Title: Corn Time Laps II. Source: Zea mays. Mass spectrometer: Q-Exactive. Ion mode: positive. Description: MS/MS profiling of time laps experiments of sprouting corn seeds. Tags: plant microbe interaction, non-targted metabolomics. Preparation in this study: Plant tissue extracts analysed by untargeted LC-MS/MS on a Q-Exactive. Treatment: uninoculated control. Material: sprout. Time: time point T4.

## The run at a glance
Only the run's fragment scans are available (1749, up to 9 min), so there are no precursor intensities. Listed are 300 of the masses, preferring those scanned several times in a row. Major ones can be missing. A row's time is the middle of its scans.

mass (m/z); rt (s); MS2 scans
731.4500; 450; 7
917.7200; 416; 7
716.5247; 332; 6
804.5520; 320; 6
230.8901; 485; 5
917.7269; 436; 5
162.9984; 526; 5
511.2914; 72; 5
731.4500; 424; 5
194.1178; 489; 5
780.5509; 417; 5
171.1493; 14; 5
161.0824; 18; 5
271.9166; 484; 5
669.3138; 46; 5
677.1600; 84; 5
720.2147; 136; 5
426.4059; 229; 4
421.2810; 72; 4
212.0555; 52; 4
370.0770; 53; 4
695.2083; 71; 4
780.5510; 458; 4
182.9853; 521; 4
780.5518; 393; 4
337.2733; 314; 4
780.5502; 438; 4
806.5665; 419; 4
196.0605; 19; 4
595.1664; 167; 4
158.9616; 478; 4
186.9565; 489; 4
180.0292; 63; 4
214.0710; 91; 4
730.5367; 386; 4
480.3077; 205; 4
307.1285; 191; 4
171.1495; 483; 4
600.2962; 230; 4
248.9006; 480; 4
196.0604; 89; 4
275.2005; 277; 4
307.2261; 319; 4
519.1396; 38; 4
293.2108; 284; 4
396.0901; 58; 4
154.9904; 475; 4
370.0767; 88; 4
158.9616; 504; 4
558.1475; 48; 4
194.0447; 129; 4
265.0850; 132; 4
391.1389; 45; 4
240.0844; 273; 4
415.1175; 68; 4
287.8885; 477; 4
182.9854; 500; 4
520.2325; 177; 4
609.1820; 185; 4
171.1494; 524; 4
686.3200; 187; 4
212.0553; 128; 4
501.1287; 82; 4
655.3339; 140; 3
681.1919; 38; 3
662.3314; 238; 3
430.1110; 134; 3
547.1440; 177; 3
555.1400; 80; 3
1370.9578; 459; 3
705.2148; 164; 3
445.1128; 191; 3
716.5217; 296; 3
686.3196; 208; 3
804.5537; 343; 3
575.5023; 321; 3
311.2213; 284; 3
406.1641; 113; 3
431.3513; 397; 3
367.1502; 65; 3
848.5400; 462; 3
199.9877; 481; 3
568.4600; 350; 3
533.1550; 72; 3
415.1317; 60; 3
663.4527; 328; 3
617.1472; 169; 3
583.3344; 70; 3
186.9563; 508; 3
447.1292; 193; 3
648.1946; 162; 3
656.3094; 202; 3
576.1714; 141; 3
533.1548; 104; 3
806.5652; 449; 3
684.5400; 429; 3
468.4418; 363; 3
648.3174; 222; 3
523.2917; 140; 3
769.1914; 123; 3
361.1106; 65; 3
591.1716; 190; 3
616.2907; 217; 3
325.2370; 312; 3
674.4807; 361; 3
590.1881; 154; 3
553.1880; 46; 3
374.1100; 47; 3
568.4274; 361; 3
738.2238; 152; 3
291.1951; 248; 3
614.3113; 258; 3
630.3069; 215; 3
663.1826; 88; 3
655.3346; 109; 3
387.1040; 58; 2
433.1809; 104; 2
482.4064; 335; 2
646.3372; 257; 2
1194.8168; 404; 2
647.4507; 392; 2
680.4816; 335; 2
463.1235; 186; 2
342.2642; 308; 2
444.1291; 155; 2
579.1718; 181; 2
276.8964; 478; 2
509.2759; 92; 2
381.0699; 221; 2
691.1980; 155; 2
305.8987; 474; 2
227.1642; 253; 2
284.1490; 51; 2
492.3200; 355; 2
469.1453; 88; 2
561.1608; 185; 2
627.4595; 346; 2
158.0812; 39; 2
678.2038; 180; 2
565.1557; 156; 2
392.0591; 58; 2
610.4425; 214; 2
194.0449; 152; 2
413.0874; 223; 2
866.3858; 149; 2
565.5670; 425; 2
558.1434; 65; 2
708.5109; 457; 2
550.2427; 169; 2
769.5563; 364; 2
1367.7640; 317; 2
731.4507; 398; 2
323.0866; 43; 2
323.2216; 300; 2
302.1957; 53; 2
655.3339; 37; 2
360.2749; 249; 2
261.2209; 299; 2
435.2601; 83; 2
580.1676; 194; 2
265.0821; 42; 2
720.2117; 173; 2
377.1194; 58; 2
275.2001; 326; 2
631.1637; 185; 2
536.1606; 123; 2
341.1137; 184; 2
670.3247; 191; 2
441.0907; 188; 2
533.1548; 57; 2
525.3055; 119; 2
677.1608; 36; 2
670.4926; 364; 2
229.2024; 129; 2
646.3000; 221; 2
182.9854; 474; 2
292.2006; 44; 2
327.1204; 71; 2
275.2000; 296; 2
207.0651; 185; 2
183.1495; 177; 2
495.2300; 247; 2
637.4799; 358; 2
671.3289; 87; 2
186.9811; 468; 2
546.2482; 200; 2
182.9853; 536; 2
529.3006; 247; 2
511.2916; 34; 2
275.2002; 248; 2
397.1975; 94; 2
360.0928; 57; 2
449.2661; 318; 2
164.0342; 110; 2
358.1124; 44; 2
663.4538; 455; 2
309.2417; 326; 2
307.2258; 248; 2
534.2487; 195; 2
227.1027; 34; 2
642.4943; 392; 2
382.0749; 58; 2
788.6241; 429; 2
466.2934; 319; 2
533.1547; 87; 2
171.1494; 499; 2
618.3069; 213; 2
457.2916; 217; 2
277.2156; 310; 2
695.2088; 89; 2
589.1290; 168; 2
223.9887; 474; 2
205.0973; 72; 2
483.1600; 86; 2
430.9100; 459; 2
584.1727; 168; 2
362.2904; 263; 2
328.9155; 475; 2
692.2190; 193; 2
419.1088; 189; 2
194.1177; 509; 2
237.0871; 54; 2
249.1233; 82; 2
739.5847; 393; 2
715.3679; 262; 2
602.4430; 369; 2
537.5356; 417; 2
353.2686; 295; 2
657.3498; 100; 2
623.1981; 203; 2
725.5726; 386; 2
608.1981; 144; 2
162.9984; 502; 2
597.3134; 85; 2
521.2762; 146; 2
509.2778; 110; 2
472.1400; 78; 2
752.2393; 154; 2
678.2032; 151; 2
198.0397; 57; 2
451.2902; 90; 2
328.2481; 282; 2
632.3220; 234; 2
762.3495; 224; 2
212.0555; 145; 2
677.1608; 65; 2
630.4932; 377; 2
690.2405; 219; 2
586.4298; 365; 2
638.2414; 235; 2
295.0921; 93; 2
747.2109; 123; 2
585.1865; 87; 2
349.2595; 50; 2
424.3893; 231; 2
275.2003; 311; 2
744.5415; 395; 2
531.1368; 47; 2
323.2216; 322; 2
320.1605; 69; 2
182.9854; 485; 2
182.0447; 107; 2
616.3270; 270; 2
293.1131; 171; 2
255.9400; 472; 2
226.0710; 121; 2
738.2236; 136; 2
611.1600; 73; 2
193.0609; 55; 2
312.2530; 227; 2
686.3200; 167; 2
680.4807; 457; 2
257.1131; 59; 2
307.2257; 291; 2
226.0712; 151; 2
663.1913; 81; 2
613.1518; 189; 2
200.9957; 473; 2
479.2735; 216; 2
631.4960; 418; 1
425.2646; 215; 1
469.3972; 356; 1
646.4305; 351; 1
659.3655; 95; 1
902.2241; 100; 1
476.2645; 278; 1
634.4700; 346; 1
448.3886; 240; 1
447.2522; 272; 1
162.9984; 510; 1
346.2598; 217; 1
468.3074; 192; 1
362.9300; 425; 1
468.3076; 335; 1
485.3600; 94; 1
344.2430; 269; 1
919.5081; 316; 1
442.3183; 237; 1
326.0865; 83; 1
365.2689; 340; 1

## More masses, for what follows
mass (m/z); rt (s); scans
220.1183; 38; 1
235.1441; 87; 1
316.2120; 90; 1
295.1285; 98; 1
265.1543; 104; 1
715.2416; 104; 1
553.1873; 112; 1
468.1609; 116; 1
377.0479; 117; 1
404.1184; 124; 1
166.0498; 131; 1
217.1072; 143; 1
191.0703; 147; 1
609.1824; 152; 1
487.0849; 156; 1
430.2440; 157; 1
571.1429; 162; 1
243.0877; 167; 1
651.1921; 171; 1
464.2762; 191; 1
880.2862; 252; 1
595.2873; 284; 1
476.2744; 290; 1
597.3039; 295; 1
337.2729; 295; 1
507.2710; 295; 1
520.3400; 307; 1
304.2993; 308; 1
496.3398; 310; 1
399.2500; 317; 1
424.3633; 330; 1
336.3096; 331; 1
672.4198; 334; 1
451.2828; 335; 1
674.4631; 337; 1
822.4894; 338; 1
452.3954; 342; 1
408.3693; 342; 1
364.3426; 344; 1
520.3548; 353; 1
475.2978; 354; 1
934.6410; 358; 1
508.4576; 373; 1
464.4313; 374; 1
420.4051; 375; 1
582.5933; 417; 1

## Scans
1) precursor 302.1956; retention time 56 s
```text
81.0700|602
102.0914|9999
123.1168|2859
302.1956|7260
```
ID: [M+H]+ of C15H27NO5; best candidate, uncertain: CC1(C)CC(OC(=O)CCC(=O)O)CC(C)(C)N1CCO.
Possible structures for C15H27NO5 [M+H]+ (probability): CC1(C)CC(OC(=O)CCC(=O)O)CC(C)(C)N1CCO (0.66) | CC1(C)CC(O)CC(C)(C)N1CCOC(=O)CCC(=O)O (0.05) | CCON1C(C)(C)CC(OC(=O)CCC(=O)O)CC1(C)C (0.04) | CC(O)N1C(C)(C)CC(OC(=O)CCC(=O)O)CC1(C)C (0.03) | none of these (0.22)
Peaks: 302.1956 precursor | 123.1168 C9H15+ (C6H13NO5 lost) | 102.0914 C5H12NO+ | 81.0700 C6H9+

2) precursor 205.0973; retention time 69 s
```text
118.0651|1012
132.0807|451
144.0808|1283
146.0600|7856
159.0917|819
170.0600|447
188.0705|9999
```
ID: Putatively Tryptophan (C11H12N2O2, [M+H]+): NC(Cc1c[nH]c2ccccc12)C(=O)O The isomer O=C(O)CNCc1c[nH]c2ccccc12 fits about as well. Belongs to Organoheterocyclic compounds / Indoles and derivatives.
Peaks: 188.0705 C11H10NO2+ (NH3 lost) | 170.0600 C11H8NO+ (H2O + NH3 lost) | 159.0917 C10H11N2+ (CH2O2 lost) | 146.0600 C9H8NO+ (C2H5NO lost) | 144.0808 C10H10N+ (CH3NO2 lost) | 132.0807 C9H10N+ (C2H3NO2 lost) | 118.0651 C8H8N+ (C3H5NO2 lost)

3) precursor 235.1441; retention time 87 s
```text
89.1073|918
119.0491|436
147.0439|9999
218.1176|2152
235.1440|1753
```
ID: Formula C13H18N2O2, ion [M+H]+. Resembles Coumaroyl putrescin (NCCCCNC(=O)C=Cc1ccc(O)cc1) but not peak for peak; possibly an isomer. Belongs to Phenylpropanoids and polyketides / Cinnamic acids and derivatives.
Peaks: 235.1440 precursor | 218.1176 C13H16NO2+ (NH3 lost) | 147.0439 C9H7O2+ (C4H12N2 lost) | 119.0491 C8H7O+ (C5H12N2O lost) | 89.1073 C4H13N2+ (C9H6O2 lost)

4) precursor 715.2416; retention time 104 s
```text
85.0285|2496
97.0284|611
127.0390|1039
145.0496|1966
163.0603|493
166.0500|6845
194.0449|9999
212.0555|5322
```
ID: [M+NH4]+ of C27H39NO20; a weak lead is HMBOA dihexose, COc1ccc2c(c1)OC(OC1OC(CO)C(O)C(OC3OC(CO)C(OC4OC(CO)C(O)C(O)C4O)C(O)C3O)C1O)C(=O)N2O or something close to it. Likely class: Benzoxazines.
Possible structures for C27H39NO20 [M+NH4]+ (probability): HMBOA dihexose, COc1ccc2c(c1)OC(OC1OC(CO)C(O)C(OC3OC(CO)C(OC4OC(CO)C(O)C(O)C4O)C(O)C3O)C1O)C(=O)N2O (0.23) | none of these (0.77)
Peaks: 212.0555 C9H10NO5+ | 194.0449 C9H8NO4+ | 166.0500 C8H8NO3+ | 163.0603 C6H11O5+ | 145.0496 C6H9O4+ | 127.0390 C6H7O3+ | 97.0284 C5H5O2+ | 85.0285 C4H5O2+

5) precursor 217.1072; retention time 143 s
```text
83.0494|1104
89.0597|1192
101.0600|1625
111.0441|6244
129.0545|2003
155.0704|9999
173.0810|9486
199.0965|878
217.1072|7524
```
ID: [M+H]+ of C10H16O5; best candidate, uncertain: Lactone G (AA-DEG), O=C1CCCCC(=O)OCCOCCO1.
Possible structures for C10H16O5 [M+H]+ (probability): Lactone G (AA-DEG), O=C1CCCCC(=O)OCCOCCO1 (0.62) | none of these (0.38)
Peaks: 217.1072 precursor | 199.0965 C10H15O4+ (H2O lost) | 173.0810 C8H13O4+ (C2H4O lost) | 155.0704 C8H11O3+ (C2H6O2 lost) | 129.0545 C6H9O3+ (C4H8O2 lost) | 111.0441 C6H7O2+ (C4H10O3 lost) | 101.0600 C5H9O2+ (C5H8O3 lost) | 89.0597 C4H9O2+ (C6H8O3 lost) | 83.0494 C5H7O+ (C5H10O4 lost)

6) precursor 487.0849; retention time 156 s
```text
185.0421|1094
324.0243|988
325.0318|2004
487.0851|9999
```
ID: [M+Na]+ of C21H20O12; a weak lead is Hyperoside, O=c1c(OC2OC(CO)C(O)C(O)C2O)c(-c2ccc(O)c(O)c2)oc2cc(O)cc(O)c12 or something close to it. Likely class: Flavonoids.
Peaks: 487.0851 precursor | 325.0318 C15H10NaO7+ (C6H10O5 lost) | 324.0243 C15H9NaO7+• | 185.0421 C6H10NaO5+

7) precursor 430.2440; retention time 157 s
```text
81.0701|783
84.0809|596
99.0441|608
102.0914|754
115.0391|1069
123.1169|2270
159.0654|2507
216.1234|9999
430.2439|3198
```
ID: Likely COC(=O)CCC(=O)OCCN1C(C)(C)CC(OC(=O)CCC(=O)OC)CC1(C)C (C21H35NO8, [M+H]+). Likely class: Carboxylic acids and derivatives.
Possible structures for C21H35NO8 [M+H]+ (probability): COC(=O)CCC(=O)OCCN1C(C)(C)CC(OC(=O)CCC(=O)OC)CC1(C)C (0.78) | none of these (0.22)
Peaks: 430.2439 precursor | 216.1234 C10H18NO4+ | 159.0654 C7H11O4+ from *CCOC(=O)CCC(=O)OC | 123.1169 C9H15+ | 115.0391 C5H7O3+ from *C(=O)CCC(=O)OC | 102.0914 C5H12NO+ | 99.0441 C5H7O2+ | 84.0809 C5H10N+ tetrahydropyridinium (piperidine type) | 81.0701 C6H9+

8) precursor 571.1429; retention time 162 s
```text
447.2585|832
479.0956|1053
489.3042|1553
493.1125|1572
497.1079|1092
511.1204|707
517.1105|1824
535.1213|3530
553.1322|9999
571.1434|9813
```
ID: [M+Na]+ of C26H28O13; a weak lead is Chrysin 6-C-glucoside 8-C-arabinoside, O=c1cc(-c2ccccc2)oc2c(C3OCC(O)C(O)C3O)c(O)c(C3OC(CO)C(O)C(O)C3O)c(O)c12 or something close to it. Likely class: Flavonoids.
Peaks: 571.1434 precursor | 553.1322 C26H26NaO12+ (H2O lost) | 511.1204 C24H24NaO11+ (C2H4O2 lost)

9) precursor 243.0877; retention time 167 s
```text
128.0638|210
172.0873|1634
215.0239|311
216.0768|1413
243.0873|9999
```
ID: [M+H]+ of C12H10N4O2; best candidate, uncertain: lumichrome, Cc1cc2nc3[nH]c(=O)[nH]c(=O)c3nc2cc1C. Likely class: Pteridines and derivatives.
Possible structures for C12H10N4O2 [M+H]+ (probability): lumichrome, Cc1cc2nc3[nH]c(=O)[nH]c(=O)c3nc2cc1C (0.60) | Cc1cc(C)c2nc3c(=O)[nH][nH]c(=O)c3nc2c1 (0.05) | 6,9-dimethyl-1H-benzo[g]pteridine-2,4-dione, Cc1ccc(C)c2nc3c(=O)[nH]c(=O)[nH]c3nc12 (0.05) | 7,9-dimethyl-1H-benzo[g]pteridine-2,4-dione, Cc1cc(C)c2nc3[nH]c(=O)[nH]c(=O)c3nc2c1 (0.03) | none of these (0.27)
Peaks: 243.0873 precursor | 216.0768 C11H10N3O2+ (HCN lost) | 172.0873 C10H10N3+ (C2HNO2 lost)

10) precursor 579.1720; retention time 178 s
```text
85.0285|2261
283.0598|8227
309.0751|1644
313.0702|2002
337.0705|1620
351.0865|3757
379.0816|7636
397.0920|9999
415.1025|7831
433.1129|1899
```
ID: [M+H]+ of C27H30O14; a weak lead is isovitexin 2''-O-rhamnoside, CC1OC(OC2C(c3c(O)cc4oc(-c5ccc(O)cc5)cc(=O)c4c3O)OC(CO)C(O)C2O)C(O)C(O)C1O or something close to it.
Peaks: 433.1129 C21H21O10+ (C6H10O4 lost) | 415.1025 C21H19O9+ (C6H12O5 lost) | 397.0920 C21H17O8+ (C6H14O6 lost) | 351.0865 C20H15O6+ | 337.0705 C19H13O6+ | 313.0702 C17H13O6+ | 309.0751 C18H13O5+ | 283.0598 C16H11O5+ | 85.0285 C4H5O2+

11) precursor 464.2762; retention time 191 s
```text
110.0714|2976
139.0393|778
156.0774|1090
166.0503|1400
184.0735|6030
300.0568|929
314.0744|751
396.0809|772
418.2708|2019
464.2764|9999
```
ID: [M+H]+ of LPC 14:2, C22H42NO7P (rule-based lipid annotation). The chain is known only by its carbons and double bonds.
Peaks: 464.2764 precursor | 418.2708 C21H41NO5P+ (CH2O2 lost) | 184.0735 C5H15NO4P+ | 166.0503 C8H8NO3+ | 139.0393 C7H7O3+

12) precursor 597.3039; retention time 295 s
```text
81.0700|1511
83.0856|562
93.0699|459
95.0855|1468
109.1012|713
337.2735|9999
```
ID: A weak lead: LPI 18:2, C27H49O12P, [M+H]+.
Peaks: 337.2735 C21H37O3+ | 109.1012 C8H13+ | 95.0855 C7H11+ | 93.0699 C7H9+ | 83.0856 C6H11+ | 81.0700 C6H9+

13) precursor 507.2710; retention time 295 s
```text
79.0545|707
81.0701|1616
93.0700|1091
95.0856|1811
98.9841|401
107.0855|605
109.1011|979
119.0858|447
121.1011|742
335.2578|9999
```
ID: Probably LPG 18:3, C24H43O9P, as [M+H]+.
Peaks: 335.2578 C21H35O3+ (C3H9O6P lost) | 121.1011 C9H13+ | 119.0858 C9H11+ | 109.1011 C8H13+ | 107.0855 C8H11+ | 98.9841 H4O4P+ | 95.0856 C7H11+ | 93.0700 C7H9+ | 81.0701 C6H9+ | 79.0545 C6H7+

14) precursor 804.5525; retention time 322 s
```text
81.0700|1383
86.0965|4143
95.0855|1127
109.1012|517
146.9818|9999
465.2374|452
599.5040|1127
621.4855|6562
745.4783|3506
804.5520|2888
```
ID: A weak lead: PC 36:4, C44H80NO8P, [M+Na]+.
Peaks: 804.5520 precursor | 745.4783 C41H71NaO8P+ (C3H9N lost) | 465.2374 C23H39NaO6P+ | 146.9818 C2H5NaO4P+ | 109.1012 C8H13+ | 95.0855 C7H11+ | 86.0965 C5H12N+ | 81.0700 C6H9+

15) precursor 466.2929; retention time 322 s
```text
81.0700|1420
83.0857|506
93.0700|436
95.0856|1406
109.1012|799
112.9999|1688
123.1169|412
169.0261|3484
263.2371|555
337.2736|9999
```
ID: [M+NH4]+ of C22H41O7P; a weak lead is CCCCCC=CCC=CCCCCCCCC(=O)OCC(O)COP(=O)(O)OC or something close to it. Likely class: Glycerophospholipids.
Peaks: 337.2736 C21H37O3+ | 263.2371 C18H31O+ | 169.0261 C4H10O5P+ | 123.1169 C9H15+ | 112.9999 CH6O4P+ | 109.1012 C8H13+ | 95.0856 C7H11+ | 93.0700 C7H9+ | 83.0857 C6H11+ | 81.0700 C6H9+

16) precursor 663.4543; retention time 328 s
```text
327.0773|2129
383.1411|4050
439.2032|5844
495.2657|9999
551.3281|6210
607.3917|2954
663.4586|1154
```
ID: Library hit: Tris(2,4-di-tert-butylphenyl)phosphate; C42H63O4P; [M+H]+; c1c(C(C)(C)C)ccc(OP(=O)(Oc2ccc(C(C)(C)C)cc2C(C)(C)C)Oc2ccc(C(C)(C)C)cc2C(C)(C)C)c1C(C)(C)C. Belongs to Organic acids and derivatives > Organic phosphoric acids and derivatives.
Peaks: 663.4586 precursor | 607.3917 C38H56O4P+ (C4H8 lost) | 551.3281 C34H48O4P+ (C8H16 lost) | 495.2657 C30H40O4P+ (C12H24 lost) | 439.2032 C26H32O4P+ | 383.1411 C22H24O4P+

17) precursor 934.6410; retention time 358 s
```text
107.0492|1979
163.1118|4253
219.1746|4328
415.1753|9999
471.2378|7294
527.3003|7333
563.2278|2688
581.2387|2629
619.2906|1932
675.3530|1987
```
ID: Likely CC(C)(C)c1cc(CCC(=O)OCC(CO)(COC(=O)CCc2cc(C(C)(C)C)c(O)c(C(C)(C)C)c2)COC(=O)CCc2cc(C(C)(C)C)c(O)c(C(C)(C)C)c2)cc(C(C)(C)C)c1O (C56H84O10, [M+NH4]+).
Possible structures for C56H84O10 [M+NH4]+ (probability): CC(C)(C)c1cc(CCC(=O)OCC(CO)(COC(=O)CCc2cc(C(C)(C)C)c(O)c(C(C)(C)C)c2)COC(=O)CCc2cc(C(C)(C)C)c(O)c(C(C)(C)C)c2)cc(C(C)(C)C)c1O (0.75) | none of these (0.25)
Peaks: 581.2387 C32H37O10+ | 527.3003 C31H43O7+ | 471.2378 C27H35O7+ | 415.1753 C23H27O7+ | 219.1746 C15H23O+ from *Cc1cc(C(C)(C)C)c(O)c(C(C)(C)C)c1 | 163.1118 C11H15O+ | 107.0492 C7H7O+ hydroxybenzyl

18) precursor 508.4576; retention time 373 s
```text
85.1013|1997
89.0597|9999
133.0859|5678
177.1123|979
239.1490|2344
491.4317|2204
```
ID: [M+NH4]+ of C28H58O6; a weak lead is 2-[2-[2-[2-(2-octadecoxyethoxy)ethoxy]ethoxy]ethoxy]ethanol, CCCCCCCCCCCCCCCCCCOCCOCCOCCOCCOCCO or something close to it. Likely class: Organooxygen compounds.
Peaks: 491.4317 C28H59O6+ (NH3 lost) | 239.1490 C10H23O6+ | 85.1013 C6H13+

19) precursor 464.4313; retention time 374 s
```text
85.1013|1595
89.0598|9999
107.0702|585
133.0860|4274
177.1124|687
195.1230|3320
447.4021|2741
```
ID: [M+NH4]+ of C26H54O5; a weak lead is 2-[2-[2-(2-octadecoxyethoxy)ethoxy]ethoxy]ethanol, CCCCCCCCCCCCCCCCCCOCCOCCOCCOCCO or something close to it. Likely class: Organooxygen compounds.
Peaks: 195.1230 C8H19O5+ | 107.0702 C4H11O3+ | 85.1013 C6H13+

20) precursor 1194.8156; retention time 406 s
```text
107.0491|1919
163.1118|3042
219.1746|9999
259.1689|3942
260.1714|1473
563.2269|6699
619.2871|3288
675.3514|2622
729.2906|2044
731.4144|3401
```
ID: Likely Antioxidant 1010, CC(C)(C)c1cc(CCC(=O)OCC(COC(=O)CCc2cc(C(C)(C)C)c(O)c(C(C)(C)C)c2)(COC(=O)CCc2cc(C(C)(C)C)c(O)c(C(C)(C)C)c2)COC(=O)CCc2cc(C(C)(C)C)c(O)c(C(C)(C)C)c2)cc(C(C)(C)C)c1O (C73H108O12, [M+NH4]+). Another ion of the same compound would help confirm this.
Peaks: 731.4144 C44H59O9+ | 729.2906 C41H45O12+ | 675.3514 C40H51O9+ | 259.1689 C17H23O2+ | 219.1746 C15H23O+ from *Cc1cc(C(C)(C)C)c(O)c(C(C)(C)C)c1 | 163.1118 C11H15O+ | 107.0491 C7H7O+ hydroxybenzyl

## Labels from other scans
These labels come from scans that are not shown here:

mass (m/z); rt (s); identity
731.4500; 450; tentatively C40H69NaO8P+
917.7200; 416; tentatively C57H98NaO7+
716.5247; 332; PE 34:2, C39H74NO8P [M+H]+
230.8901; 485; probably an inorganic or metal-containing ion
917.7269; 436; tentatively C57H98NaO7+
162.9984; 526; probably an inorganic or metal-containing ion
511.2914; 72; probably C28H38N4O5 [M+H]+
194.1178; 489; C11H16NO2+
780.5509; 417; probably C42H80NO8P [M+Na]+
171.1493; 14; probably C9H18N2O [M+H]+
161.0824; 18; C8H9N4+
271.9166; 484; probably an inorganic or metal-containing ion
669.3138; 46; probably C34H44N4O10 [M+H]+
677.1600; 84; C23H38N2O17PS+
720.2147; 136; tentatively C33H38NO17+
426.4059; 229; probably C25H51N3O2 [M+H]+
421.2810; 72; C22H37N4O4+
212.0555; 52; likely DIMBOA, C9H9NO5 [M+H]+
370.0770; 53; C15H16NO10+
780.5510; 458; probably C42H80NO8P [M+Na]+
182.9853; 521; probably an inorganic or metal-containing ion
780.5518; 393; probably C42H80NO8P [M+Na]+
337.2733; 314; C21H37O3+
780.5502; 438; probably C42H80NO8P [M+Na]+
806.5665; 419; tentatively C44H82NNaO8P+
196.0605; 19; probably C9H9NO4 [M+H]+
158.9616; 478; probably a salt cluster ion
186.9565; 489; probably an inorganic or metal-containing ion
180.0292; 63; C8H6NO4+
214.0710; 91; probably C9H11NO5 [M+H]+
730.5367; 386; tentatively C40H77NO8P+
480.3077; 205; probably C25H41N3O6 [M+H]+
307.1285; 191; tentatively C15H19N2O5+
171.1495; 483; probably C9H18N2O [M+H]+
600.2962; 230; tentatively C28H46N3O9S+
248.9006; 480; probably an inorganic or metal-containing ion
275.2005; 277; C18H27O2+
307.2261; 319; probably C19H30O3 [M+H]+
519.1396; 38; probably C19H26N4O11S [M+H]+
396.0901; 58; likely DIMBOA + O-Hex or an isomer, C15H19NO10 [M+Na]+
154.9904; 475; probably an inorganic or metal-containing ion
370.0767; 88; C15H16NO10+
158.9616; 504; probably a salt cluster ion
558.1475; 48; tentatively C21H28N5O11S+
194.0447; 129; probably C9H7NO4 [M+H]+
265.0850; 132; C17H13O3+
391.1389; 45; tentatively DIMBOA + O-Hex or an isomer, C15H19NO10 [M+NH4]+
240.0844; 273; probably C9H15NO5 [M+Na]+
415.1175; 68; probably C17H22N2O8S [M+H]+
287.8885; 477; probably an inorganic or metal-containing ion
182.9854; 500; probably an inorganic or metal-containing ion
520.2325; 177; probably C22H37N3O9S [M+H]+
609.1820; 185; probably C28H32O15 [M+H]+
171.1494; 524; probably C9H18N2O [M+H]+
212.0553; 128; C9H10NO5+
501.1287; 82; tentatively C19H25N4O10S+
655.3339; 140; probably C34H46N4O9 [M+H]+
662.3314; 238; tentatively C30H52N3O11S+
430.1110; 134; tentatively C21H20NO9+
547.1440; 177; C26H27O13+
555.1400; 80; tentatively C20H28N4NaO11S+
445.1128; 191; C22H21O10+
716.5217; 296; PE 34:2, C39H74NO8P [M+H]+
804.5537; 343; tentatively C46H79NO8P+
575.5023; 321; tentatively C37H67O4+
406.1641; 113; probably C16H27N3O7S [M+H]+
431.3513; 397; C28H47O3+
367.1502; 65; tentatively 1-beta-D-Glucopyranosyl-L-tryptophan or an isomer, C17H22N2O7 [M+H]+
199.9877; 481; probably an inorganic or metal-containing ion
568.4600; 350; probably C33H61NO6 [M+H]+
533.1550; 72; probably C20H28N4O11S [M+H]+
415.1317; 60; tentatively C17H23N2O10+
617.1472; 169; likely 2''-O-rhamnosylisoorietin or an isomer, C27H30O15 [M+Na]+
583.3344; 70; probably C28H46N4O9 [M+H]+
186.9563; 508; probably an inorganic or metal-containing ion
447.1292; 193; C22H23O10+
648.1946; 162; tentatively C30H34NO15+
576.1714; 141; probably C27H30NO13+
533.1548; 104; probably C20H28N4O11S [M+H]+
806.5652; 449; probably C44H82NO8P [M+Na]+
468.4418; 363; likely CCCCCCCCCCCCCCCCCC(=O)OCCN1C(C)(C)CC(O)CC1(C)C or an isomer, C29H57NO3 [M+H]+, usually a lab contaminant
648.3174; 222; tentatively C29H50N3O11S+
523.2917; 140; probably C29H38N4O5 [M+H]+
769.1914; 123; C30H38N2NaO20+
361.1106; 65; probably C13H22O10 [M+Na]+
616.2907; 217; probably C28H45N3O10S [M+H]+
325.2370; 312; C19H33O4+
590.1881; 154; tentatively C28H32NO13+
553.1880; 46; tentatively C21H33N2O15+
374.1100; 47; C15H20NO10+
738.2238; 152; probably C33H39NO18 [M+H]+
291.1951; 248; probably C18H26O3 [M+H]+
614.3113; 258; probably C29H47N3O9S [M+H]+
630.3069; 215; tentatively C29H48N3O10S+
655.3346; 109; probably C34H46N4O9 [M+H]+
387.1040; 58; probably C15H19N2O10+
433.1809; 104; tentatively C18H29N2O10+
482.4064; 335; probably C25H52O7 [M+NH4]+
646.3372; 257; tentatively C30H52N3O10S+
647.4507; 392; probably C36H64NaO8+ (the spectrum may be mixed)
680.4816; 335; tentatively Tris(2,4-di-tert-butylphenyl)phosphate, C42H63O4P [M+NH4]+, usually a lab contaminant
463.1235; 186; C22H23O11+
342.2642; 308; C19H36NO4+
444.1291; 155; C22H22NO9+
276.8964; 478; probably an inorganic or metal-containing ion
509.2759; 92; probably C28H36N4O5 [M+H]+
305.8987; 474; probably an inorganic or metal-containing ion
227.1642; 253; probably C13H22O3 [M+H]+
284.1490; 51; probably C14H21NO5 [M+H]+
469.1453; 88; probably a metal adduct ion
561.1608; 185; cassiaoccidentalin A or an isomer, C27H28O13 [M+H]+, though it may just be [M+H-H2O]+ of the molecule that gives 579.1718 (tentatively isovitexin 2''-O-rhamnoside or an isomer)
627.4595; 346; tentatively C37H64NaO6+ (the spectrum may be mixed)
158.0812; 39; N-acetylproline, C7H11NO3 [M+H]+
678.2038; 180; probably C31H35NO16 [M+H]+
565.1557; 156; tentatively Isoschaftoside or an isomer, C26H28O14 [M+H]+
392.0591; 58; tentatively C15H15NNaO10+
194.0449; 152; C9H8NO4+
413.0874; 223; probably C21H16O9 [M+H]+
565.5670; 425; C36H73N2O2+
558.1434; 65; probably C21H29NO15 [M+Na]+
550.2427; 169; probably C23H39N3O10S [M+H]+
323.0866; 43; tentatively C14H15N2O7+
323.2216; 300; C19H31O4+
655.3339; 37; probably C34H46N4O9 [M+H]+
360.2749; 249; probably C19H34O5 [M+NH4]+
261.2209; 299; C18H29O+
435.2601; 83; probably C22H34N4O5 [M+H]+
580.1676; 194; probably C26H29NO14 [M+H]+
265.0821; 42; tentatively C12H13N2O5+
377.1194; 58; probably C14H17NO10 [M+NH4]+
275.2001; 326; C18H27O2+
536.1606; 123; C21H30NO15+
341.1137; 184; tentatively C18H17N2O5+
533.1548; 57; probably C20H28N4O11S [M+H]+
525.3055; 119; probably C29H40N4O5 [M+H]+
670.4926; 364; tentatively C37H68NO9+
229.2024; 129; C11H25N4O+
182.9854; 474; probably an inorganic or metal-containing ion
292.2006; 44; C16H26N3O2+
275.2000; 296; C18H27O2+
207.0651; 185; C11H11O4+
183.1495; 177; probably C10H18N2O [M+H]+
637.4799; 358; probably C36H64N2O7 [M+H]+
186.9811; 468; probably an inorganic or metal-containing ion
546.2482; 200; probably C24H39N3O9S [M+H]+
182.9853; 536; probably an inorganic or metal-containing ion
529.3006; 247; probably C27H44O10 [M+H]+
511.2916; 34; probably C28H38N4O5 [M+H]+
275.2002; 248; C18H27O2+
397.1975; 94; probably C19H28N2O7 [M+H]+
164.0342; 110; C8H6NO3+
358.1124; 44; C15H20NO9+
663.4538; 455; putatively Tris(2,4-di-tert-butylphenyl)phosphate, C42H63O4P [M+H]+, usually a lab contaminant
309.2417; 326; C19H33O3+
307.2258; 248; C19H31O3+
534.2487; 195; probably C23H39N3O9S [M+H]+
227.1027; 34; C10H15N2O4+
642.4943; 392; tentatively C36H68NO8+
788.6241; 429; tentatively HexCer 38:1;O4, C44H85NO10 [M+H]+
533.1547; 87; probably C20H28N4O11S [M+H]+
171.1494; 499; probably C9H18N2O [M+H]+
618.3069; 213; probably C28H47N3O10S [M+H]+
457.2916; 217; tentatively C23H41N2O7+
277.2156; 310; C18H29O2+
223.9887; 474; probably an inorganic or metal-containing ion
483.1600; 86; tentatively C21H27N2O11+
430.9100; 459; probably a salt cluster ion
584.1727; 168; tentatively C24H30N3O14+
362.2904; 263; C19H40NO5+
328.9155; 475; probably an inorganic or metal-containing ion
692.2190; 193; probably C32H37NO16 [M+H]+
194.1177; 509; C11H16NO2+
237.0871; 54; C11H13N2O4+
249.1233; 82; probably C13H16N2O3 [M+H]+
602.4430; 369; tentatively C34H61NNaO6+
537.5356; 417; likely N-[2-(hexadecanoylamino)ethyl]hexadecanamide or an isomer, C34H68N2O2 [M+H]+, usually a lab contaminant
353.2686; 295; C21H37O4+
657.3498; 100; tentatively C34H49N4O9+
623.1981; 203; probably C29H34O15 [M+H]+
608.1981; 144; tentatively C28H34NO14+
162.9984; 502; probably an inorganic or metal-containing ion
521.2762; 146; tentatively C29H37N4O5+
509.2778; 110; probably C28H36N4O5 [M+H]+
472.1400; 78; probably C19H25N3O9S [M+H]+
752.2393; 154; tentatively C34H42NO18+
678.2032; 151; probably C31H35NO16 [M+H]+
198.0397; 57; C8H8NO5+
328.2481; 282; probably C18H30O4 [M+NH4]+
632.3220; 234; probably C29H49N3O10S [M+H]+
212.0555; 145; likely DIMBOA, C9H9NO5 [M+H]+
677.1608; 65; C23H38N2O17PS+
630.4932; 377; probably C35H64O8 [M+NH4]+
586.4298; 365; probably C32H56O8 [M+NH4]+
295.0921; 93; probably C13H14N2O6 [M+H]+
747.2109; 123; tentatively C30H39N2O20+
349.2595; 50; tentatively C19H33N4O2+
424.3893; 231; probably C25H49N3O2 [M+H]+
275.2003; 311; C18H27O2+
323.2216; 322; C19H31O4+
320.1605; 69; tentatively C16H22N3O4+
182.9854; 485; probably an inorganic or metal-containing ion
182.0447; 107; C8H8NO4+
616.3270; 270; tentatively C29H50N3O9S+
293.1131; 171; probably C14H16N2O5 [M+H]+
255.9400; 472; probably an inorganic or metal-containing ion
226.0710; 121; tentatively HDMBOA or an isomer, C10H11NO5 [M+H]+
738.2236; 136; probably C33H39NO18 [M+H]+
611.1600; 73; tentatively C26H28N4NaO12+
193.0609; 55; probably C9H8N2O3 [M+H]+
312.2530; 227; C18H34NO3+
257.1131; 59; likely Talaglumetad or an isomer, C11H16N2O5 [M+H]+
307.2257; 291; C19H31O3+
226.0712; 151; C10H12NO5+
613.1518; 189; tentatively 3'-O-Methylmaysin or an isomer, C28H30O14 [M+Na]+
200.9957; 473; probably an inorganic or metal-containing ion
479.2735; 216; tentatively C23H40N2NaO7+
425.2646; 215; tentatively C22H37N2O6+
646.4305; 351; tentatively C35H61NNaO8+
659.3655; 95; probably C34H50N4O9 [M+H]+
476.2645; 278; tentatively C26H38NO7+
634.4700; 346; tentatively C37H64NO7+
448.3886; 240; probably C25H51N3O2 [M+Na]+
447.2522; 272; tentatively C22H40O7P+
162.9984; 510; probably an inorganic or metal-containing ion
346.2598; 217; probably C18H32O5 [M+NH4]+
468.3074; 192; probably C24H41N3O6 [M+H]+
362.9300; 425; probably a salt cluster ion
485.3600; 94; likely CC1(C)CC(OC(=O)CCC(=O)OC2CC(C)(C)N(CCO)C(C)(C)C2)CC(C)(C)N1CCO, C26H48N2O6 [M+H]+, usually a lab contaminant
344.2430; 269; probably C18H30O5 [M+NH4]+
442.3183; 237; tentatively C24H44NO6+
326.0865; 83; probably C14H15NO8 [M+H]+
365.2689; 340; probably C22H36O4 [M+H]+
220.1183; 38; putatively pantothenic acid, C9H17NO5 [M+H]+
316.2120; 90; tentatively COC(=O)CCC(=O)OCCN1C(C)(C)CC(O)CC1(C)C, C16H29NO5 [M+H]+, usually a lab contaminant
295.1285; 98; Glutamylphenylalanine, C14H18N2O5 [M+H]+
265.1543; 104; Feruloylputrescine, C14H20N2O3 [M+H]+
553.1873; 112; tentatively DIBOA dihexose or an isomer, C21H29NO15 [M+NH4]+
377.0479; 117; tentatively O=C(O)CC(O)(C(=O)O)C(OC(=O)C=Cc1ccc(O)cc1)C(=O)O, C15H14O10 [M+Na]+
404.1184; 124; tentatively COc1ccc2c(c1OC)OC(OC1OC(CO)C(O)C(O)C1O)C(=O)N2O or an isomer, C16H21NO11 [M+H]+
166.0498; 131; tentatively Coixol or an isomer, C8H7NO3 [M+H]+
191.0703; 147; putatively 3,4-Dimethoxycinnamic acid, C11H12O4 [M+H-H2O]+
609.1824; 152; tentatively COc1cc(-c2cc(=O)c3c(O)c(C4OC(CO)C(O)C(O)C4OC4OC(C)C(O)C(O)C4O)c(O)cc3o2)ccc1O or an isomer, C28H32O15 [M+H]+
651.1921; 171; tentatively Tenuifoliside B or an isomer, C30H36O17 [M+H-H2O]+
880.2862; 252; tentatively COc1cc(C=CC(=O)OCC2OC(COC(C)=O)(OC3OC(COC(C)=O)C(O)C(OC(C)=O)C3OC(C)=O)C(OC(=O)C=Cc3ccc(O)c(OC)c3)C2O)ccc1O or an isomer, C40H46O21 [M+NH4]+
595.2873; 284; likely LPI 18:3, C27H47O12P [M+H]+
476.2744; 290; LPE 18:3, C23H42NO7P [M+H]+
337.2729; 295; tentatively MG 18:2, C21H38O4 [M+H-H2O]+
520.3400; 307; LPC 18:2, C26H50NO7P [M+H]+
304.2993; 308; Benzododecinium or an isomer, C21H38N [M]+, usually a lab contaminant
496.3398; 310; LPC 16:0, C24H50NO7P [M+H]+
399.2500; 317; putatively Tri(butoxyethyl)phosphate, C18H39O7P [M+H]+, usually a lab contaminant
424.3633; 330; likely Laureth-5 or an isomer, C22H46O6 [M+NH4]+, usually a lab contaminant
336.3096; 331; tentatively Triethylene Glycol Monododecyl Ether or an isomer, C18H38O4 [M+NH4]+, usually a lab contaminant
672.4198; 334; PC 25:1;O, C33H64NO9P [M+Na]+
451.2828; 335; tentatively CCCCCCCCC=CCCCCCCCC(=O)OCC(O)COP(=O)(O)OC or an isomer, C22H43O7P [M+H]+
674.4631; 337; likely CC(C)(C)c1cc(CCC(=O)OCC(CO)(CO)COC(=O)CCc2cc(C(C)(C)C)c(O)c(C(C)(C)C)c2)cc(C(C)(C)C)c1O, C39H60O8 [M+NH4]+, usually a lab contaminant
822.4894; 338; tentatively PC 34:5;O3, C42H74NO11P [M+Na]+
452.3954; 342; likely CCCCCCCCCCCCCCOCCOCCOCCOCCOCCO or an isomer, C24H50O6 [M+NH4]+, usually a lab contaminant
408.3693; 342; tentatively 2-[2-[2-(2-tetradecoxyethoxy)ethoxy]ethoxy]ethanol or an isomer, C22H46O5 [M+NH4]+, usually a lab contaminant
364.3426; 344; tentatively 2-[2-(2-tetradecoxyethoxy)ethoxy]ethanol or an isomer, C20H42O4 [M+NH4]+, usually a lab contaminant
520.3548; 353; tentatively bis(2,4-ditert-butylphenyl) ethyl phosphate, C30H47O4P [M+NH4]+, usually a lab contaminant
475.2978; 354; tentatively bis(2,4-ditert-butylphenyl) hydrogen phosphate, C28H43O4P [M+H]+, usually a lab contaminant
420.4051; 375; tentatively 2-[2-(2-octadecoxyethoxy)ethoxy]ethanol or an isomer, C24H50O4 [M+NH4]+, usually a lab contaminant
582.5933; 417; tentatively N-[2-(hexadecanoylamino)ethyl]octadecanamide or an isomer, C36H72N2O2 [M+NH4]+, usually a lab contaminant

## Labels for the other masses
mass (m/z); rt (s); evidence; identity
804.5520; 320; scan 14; tentatively PC 36:4, C44H80NO8P [M+Na]+
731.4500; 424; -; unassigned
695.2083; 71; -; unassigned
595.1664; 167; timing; probably [M+H]+ of the molecule that gives 617.1472 (likely 2''-O-rhamnosylisoorietin or an isomer)
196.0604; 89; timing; probably [M+H-H2O]+ of the molecule that gives 214.0710 (C9H11NO5)
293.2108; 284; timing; probably [M+H-H2O]+ of the molecule that gives 328.2481 (C18H30O4)
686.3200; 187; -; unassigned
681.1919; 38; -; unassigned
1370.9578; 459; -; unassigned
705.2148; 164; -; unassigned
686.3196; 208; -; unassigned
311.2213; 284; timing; probably [M+H]+ of the molecule that gives 328.2481 (C18H30O4)
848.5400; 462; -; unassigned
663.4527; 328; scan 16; putatively Tris(2,4-di-tert-butylphenyl)phosphate, C42H63O4P [M+H]+, usually a lab contaminant
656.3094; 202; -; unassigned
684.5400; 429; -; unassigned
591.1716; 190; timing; probably [M+H]+ of the molecule that gives 613.1518 (tentatively 3'-O-Methylmaysin or an isomer)
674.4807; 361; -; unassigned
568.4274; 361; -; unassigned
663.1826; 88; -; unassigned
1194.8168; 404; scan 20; likely Antioxidant 1010, C73H108O12 [M+NH4]+, usually a lab contaminant
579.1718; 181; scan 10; tentatively isovitexin 2''-O-rhamnoside or an isomer, C27H30O14 [M+H]+
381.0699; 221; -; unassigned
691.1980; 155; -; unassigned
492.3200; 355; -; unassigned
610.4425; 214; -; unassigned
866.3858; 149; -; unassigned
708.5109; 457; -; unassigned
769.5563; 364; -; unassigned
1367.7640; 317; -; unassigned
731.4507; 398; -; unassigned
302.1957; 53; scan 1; tentatively CC1(C)CC(OC(=O)CCC(=O)O)CC(C)(C)N1CCO, C15H27NO5 [M+H]+, usually a lab contaminant
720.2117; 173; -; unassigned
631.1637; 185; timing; probably [M+Na]+ of the molecule that gives 609.1820 (C28H32O15)
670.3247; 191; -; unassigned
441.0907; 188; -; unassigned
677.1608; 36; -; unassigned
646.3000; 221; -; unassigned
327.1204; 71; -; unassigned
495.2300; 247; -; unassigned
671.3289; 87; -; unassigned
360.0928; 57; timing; probably [M+H]+ of the molecule that gives 377.1194 (C14H17NO10)
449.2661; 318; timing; probably [M+H]+ of the molecule that gives 466.2934 (tentatively CCCCCC=CCC=CCCCCCCCC(=O)OCC(O)COP(=O)(O)OC or an isomer)
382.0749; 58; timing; probably [M+Na]+ of the molecule that gives 377.1194 (C14H17NO10)
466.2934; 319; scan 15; tentatively CCCCCC=CCC=CCCCCCCCC(=O)OCC(O)COP(=O)(O)OC or an isomer, C22H41O7P [M+NH4]+
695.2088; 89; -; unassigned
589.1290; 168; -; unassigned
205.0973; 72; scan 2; putatively Tryptophan or an isomer, C11H12N2O2 [M+H]+
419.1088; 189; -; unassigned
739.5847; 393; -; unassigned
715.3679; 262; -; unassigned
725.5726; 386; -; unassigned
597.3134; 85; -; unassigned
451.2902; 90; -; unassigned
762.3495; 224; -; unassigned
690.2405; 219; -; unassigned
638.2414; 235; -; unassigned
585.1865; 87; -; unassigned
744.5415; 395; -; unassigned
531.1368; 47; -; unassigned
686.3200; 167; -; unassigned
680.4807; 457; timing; probably [M+NH4]+ of the molecule that gives 663.4538 (putatively Tris(2,4-di-tert-butylphenyl)phosphate), usually a lab contaminant
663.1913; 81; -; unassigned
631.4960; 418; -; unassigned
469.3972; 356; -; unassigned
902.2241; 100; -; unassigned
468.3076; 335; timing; probably [M+NH4]+ of the molecule that gives 451.2828 (tentatively CCCCCCCCC=CCCCCCCCC(=O)OCC(O)COP(=O)(O)OC or an isomer)
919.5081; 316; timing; probably [2M+Na]+ of the molecule that gives 466.2934 (tentatively CCCCCC=CCC=CCCCCCCCC(=O)OCC(O)COP(=O)(O)OC or an isomer)
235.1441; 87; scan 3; tentatively Coumaroyl putrescin or an isomer, C13H18N2O2 [M+H]+
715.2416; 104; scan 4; tentatively HMBOA dihexose or an isomer, C27H39NO20 [M+NH4]+
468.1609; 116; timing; probably [2M+NH4]+ of the molecule that gives 226.0710 (tentatively HDMBOA or an isomer)
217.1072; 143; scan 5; tentatively Lactone G (AA-DEG), C10H16O5 [M+H]+, usually a lab contaminant
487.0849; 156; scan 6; tentatively Hyperoside or an isomer, C21H20O12 [M+Na]+
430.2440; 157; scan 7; likely COC(=O)CCC(=O)OCCN1C(C)(C)CC(OC(=O)CCC(=O)OC)CC1(C)C, C21H35NO8 [M+H]+, usually a lab contaminant
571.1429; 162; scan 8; tentatively Chrysin 6-C-glucoside 8-C-arabinoside or an isomer, C26H28O13 [M+Na]+
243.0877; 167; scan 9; tentatively lumichrome, C12H10N4O2 [M+H]+
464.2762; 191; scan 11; LPC 14:2, C22H42NO7P [M+H]+
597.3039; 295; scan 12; tentatively LPI 18:2, C27H49O12P [M+H]+
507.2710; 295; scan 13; likely LPG 18:3, C24H43O9P [M+H]+
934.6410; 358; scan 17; likely CC(C)(C)c1cc(CCC(=O)OCC(CO)(COC(=O)CCc2cc(C(C)(C)C)c(O)c(C(C)(C)C)c2)COC(=O)CCc2cc(C(C)(C)C)c(O)c(C(C)(C)C)c2)cc(C(C)(C)C)c1O, C56H84O10 [M+NH4]+, usually a lab contaminant
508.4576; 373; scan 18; tentatively 2-[2-[2-[2-(2-octadecoxyethoxy)ethoxy]ethoxy]ethoxy]ethanol or an isomer, C28H58O6 [M+NH4]+, usually a lab contaminant
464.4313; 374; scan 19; tentatively 2-[2-[2-(2-octadecoxyethoxy)ethoxy]ethoxy]ethanol or an isomer, C26H54O5 [M+NH4]+, usually a lab contaminant

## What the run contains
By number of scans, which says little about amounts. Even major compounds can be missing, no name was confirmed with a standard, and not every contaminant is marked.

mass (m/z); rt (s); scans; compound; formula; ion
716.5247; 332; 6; PE 34:2; C39H74NO8P; [M+H]+
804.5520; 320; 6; tentatively PC 36:4; C44H80NO8P; [M+Na]+
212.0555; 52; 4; likely DIMBOA; C9H9NO5; [M+H]+
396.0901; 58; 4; likely DIMBOA + O-Hex or an isomer; C15H19NO10; [M+Na]+
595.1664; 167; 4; likely 2''-O-rhamnosylisoorietin or an isomer; C27H30O15; probably [M+H]+
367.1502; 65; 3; tentatively 1-beta-D-Glucopyranosyl-L-tryptophan or an isomer; C17H22N2O7; [M+H]+
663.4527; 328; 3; putatively Tris(2,4-di-tert-butylphenyl)phosphate, usually a lab contaminant; C42H63O4P; [M+H]+
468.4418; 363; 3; likely CCCCCCCCCCCCCCCCCC(=O)OCCN1C(C)(C)CC(O)CC1(C)C or an isomer, usually a lab contaminant; C29H57NO3; [M+H]+
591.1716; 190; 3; tentatively 3'-O-Methylmaysin or an isomer; C28H30O14; probably [M+H]+
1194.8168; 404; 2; likely Antioxidant 1010, usually a lab contaminant; C73H108O12; [M+NH4]+
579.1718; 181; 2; tentatively isovitexin 2''-O-rhamnoside or an isomer; C27H30O14; [M+H]+
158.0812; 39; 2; N-acetylproline; C7H11NO3; [M+H]+
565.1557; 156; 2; tentatively Isoschaftoside or an isomer; C26H28O14; [M+H]+
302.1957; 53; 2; tentatively CC1(C)CC(OC(=O)CCC(=O)O)CC(C)(C)N1CCO, usually a lab contaminant; C15H27NO5; [M+H]+
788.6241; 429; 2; tentatively HexCer 38:1;O4; C44H85NO10; [M+H]+
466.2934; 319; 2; tentatively CCCCCC=CCC=CCCCCCCCC(=O)OCC(O)COP(=O)(O)OC or an isomer; C22H41O7P; [M+NH4]+
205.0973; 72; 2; putatively Tryptophan or an isomer; C11H12N2O2; [M+H]+
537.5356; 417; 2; likely N-[2-(hexadecanoylamino)ethyl]hexadecanamide or an isomer, usually a lab contaminant; C34H68N2O2; [M+H]+
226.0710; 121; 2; tentatively HDMBOA or an isomer; C10H11NO5; [M+H]+
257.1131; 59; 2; likely Talaglumetad or an isomer; C11H16N2O5; [M+H]+
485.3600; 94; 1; likely CC1(C)CC(OC(=O)CCC(=O)OC2CC(C)(C)N(CCO)C(C)(C)C2)CC(C)(C)N1CCO, usually a lab contaminant; C26H48N2O6; [M+H]+
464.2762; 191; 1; LPC 14:2; C22H42NO7P; [M+H]+
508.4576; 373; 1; tentatively 2-[2-[2-[2-(2-octadecoxyethoxy)ethoxy]ethoxy]ethoxy]ethanol or an isomer, usually a lab contaminant; C28H58O6; [M+NH4]+
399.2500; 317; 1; putatively Tri(butoxyethyl)phosphate, usually a lab contaminant; C18H39O7P; [M+H]+
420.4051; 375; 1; tentatively 2-[2-(2-octadecoxyethoxy)ethoxy]ethanol or an isomer, usually a lab contaminant; C24H50O4; [M+NH4]+
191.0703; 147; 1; putatively 3,4-Dimethoxycinnamic acid; C11H12O4; [M+H-H2O]+
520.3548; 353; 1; tentatively bis(2,4-ditert-butylphenyl) ethyl phosphate, usually a lab contaminant; C30H47O4P; [M+NH4]+
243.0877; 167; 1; tentatively lumichrome; C12H10N4O2; [M+H]+
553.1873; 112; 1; tentatively DIBOA dihexose or an isomer; C21H29NO15; [M+NH4]+
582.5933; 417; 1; tentatively N-[2-(hexadecanoylamino)ethyl]octadecanamide or an isomer, usually a lab contaminant; C36H72N2O2; [M+NH4]+
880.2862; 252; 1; tentatively COc1cc(C=CC(=O)OCC2OC(COC(C)=O)(OC3OC(COC(C)=O)C(O)C(OC(C)=O)C3OC(C)=O)C(OC(=O)C=Cc3ccc(O)c(OC)c3)C2O)ccc1O or an isomer; C40H46O21; [M+NH4]+
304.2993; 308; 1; Benzododecinium or an isomer, usually a lab contaminant; C21H38N; [M]+
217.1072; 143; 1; tentatively Lactone G (AA-DEG), usually a lab contaminant; C10H16O5; [M+H]+
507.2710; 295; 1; likely LPG 18:3; C24H43O9P; [M+H]+
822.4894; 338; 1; tentatively PC 34:5;O3; C42H74NO11P; [M+Na]+
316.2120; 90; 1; tentatively COC(=O)CCC(=O)OCCN1C(C)(C)CC(O)CC1(C)C, usually a lab contaminant; C16H29NO5; [M+H]+
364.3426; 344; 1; tentatively 2-[2-(2-tetradecoxyethoxy)ethoxy]ethanol or an isomer, usually a lab contaminant; C20H42O4; [M+NH4]+
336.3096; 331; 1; tentatively Triethylene Glycol Monododecyl Ether or an isomer, usually a lab contaminant; C18H38O4; [M+NH4]+
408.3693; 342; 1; tentatively 2-[2-[2-(2-tetradecoxyethoxy)ethoxy]ethoxy]ethanol or an isomer, usually a lab contaminant; C22H46O5; [M+NH4]+
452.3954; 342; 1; likely CCCCCCCCCCCCCCOCCOCCOCCOCCOCCO or an isomer, usually a lab contaminant; C24H50O6; [M+NH4]+
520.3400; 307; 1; LPC 18:2; C26H50NO7P; [M+H]+
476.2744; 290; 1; LPE 18:3; C23H42NO7P; [M+H]+
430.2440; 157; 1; likely COC(=O)CCC(=O)OCCN1C(C)(C)CC(OC(=O)CCC(=O)OC)CC1(C)C, usually a lab contaminant; C21H35NO8; [M+H]+
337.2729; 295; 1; tentatively MG 18:2; C21H38O4; [M+H-H2O]+
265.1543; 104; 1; Feruloylputrescine; C14H20N2O3; [M+H]+
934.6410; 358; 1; likely CC(C)(C)c1cc(CCC(=O)OCC(CO)(COC(=O)CCc2cc(C(C)(C)C)c(O)c(C(C)(C)C)c2)COC(=O)CCc2cc(C(C)(C)C)c(O)c(C(C)(C)C)c2)cc(C(C)(C)C)c1O, usually a lab contaminant; C56H84O10; [M+NH4]+
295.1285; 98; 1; Glutamylphenylalanine; C14H18N2O5; [M+H]+
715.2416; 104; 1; tentatively HMBOA dihexose or an isomer; C27H39NO20; [M+NH4]+
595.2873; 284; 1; likely LPI 18:3; C27H47O12P; [M+H]+
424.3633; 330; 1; likely Laureth-5 or an isomer, usually a lab contaminant; C22H46O6; [M+NH4]+
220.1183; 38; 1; putatively pantothenic acid; C9H17NO5; [M+H]+
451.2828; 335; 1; tentatively CCCCCCCCC=CCCCCCCCC(=O)OCC(O)COP(=O)(O)OC or an isomer; C22H43O7P; [M+H]+
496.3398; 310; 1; LPC 16:0; C24H50NO7P; [M+H]+
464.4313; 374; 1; tentatively 2-[2-[2-(2-octadecoxyethoxy)ethoxy]ethoxy]ethanol or an isomer, usually a lab contaminant; C26H54O5; [M+NH4]+
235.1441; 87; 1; tentatively Coumaroyl putrescin or an isomer; C13H18N2O2; [M+H]+
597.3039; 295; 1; tentatively LPI 18:2; C27H49O12P; [M+H]+
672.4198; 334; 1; PC 25:1;O; C33H64NO9P; [M+Na]+
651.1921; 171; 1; tentatively Tenuifoliside B or an isomer; C30H36O17; [M+H-H2O]+
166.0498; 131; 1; tentatively Coixol or an isomer; C8H7NO3; [M+H]+
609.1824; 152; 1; tentatively COc1cc(-c2cc(=O)c3c(O)c(C4OC(CO)C(O)C(O)C4OC4OC(C)C(O)C(O)C4O)c(O)cc3o2)ccc1O or an isomer; C28H32O15; [M+H]+
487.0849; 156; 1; tentatively Hyperoside or an isomer; C21H20O12; [M+Na]+
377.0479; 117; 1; tentatively O=C(O)CC(O)(C(=O)O)C(OC(=O)C=Cc1ccc(O)cc1)C(=O)O; C15H14O10; [M+Na]+
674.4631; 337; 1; likely CC(C)(C)c1cc(CCC(=O)OCC(CO)(CO)COC(=O)CCc2cc(C(C)(C)C)c(O)c(C(C)(C)C)c2)cc(C(C)(C)C)c1O, usually a lab contaminant; C39H60O8; [M+NH4]+
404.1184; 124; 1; tentatively COc1ccc2c(c1OC)OC(OC1OC(CO)C(O)C(O)C1O)C(=O)N2O or an isomer; C16H21NO11; [M+H]+
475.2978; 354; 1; tentatively bis(2,4-ditert-butylphenyl) hydrogen phosphate, usually a lab contaminant; C28H43O4P; [M+H]+
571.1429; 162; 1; tentatively Chrysin 6-C-glucoside 8-C-arabinoside or an isomer; C26H28O13; [M+Na]+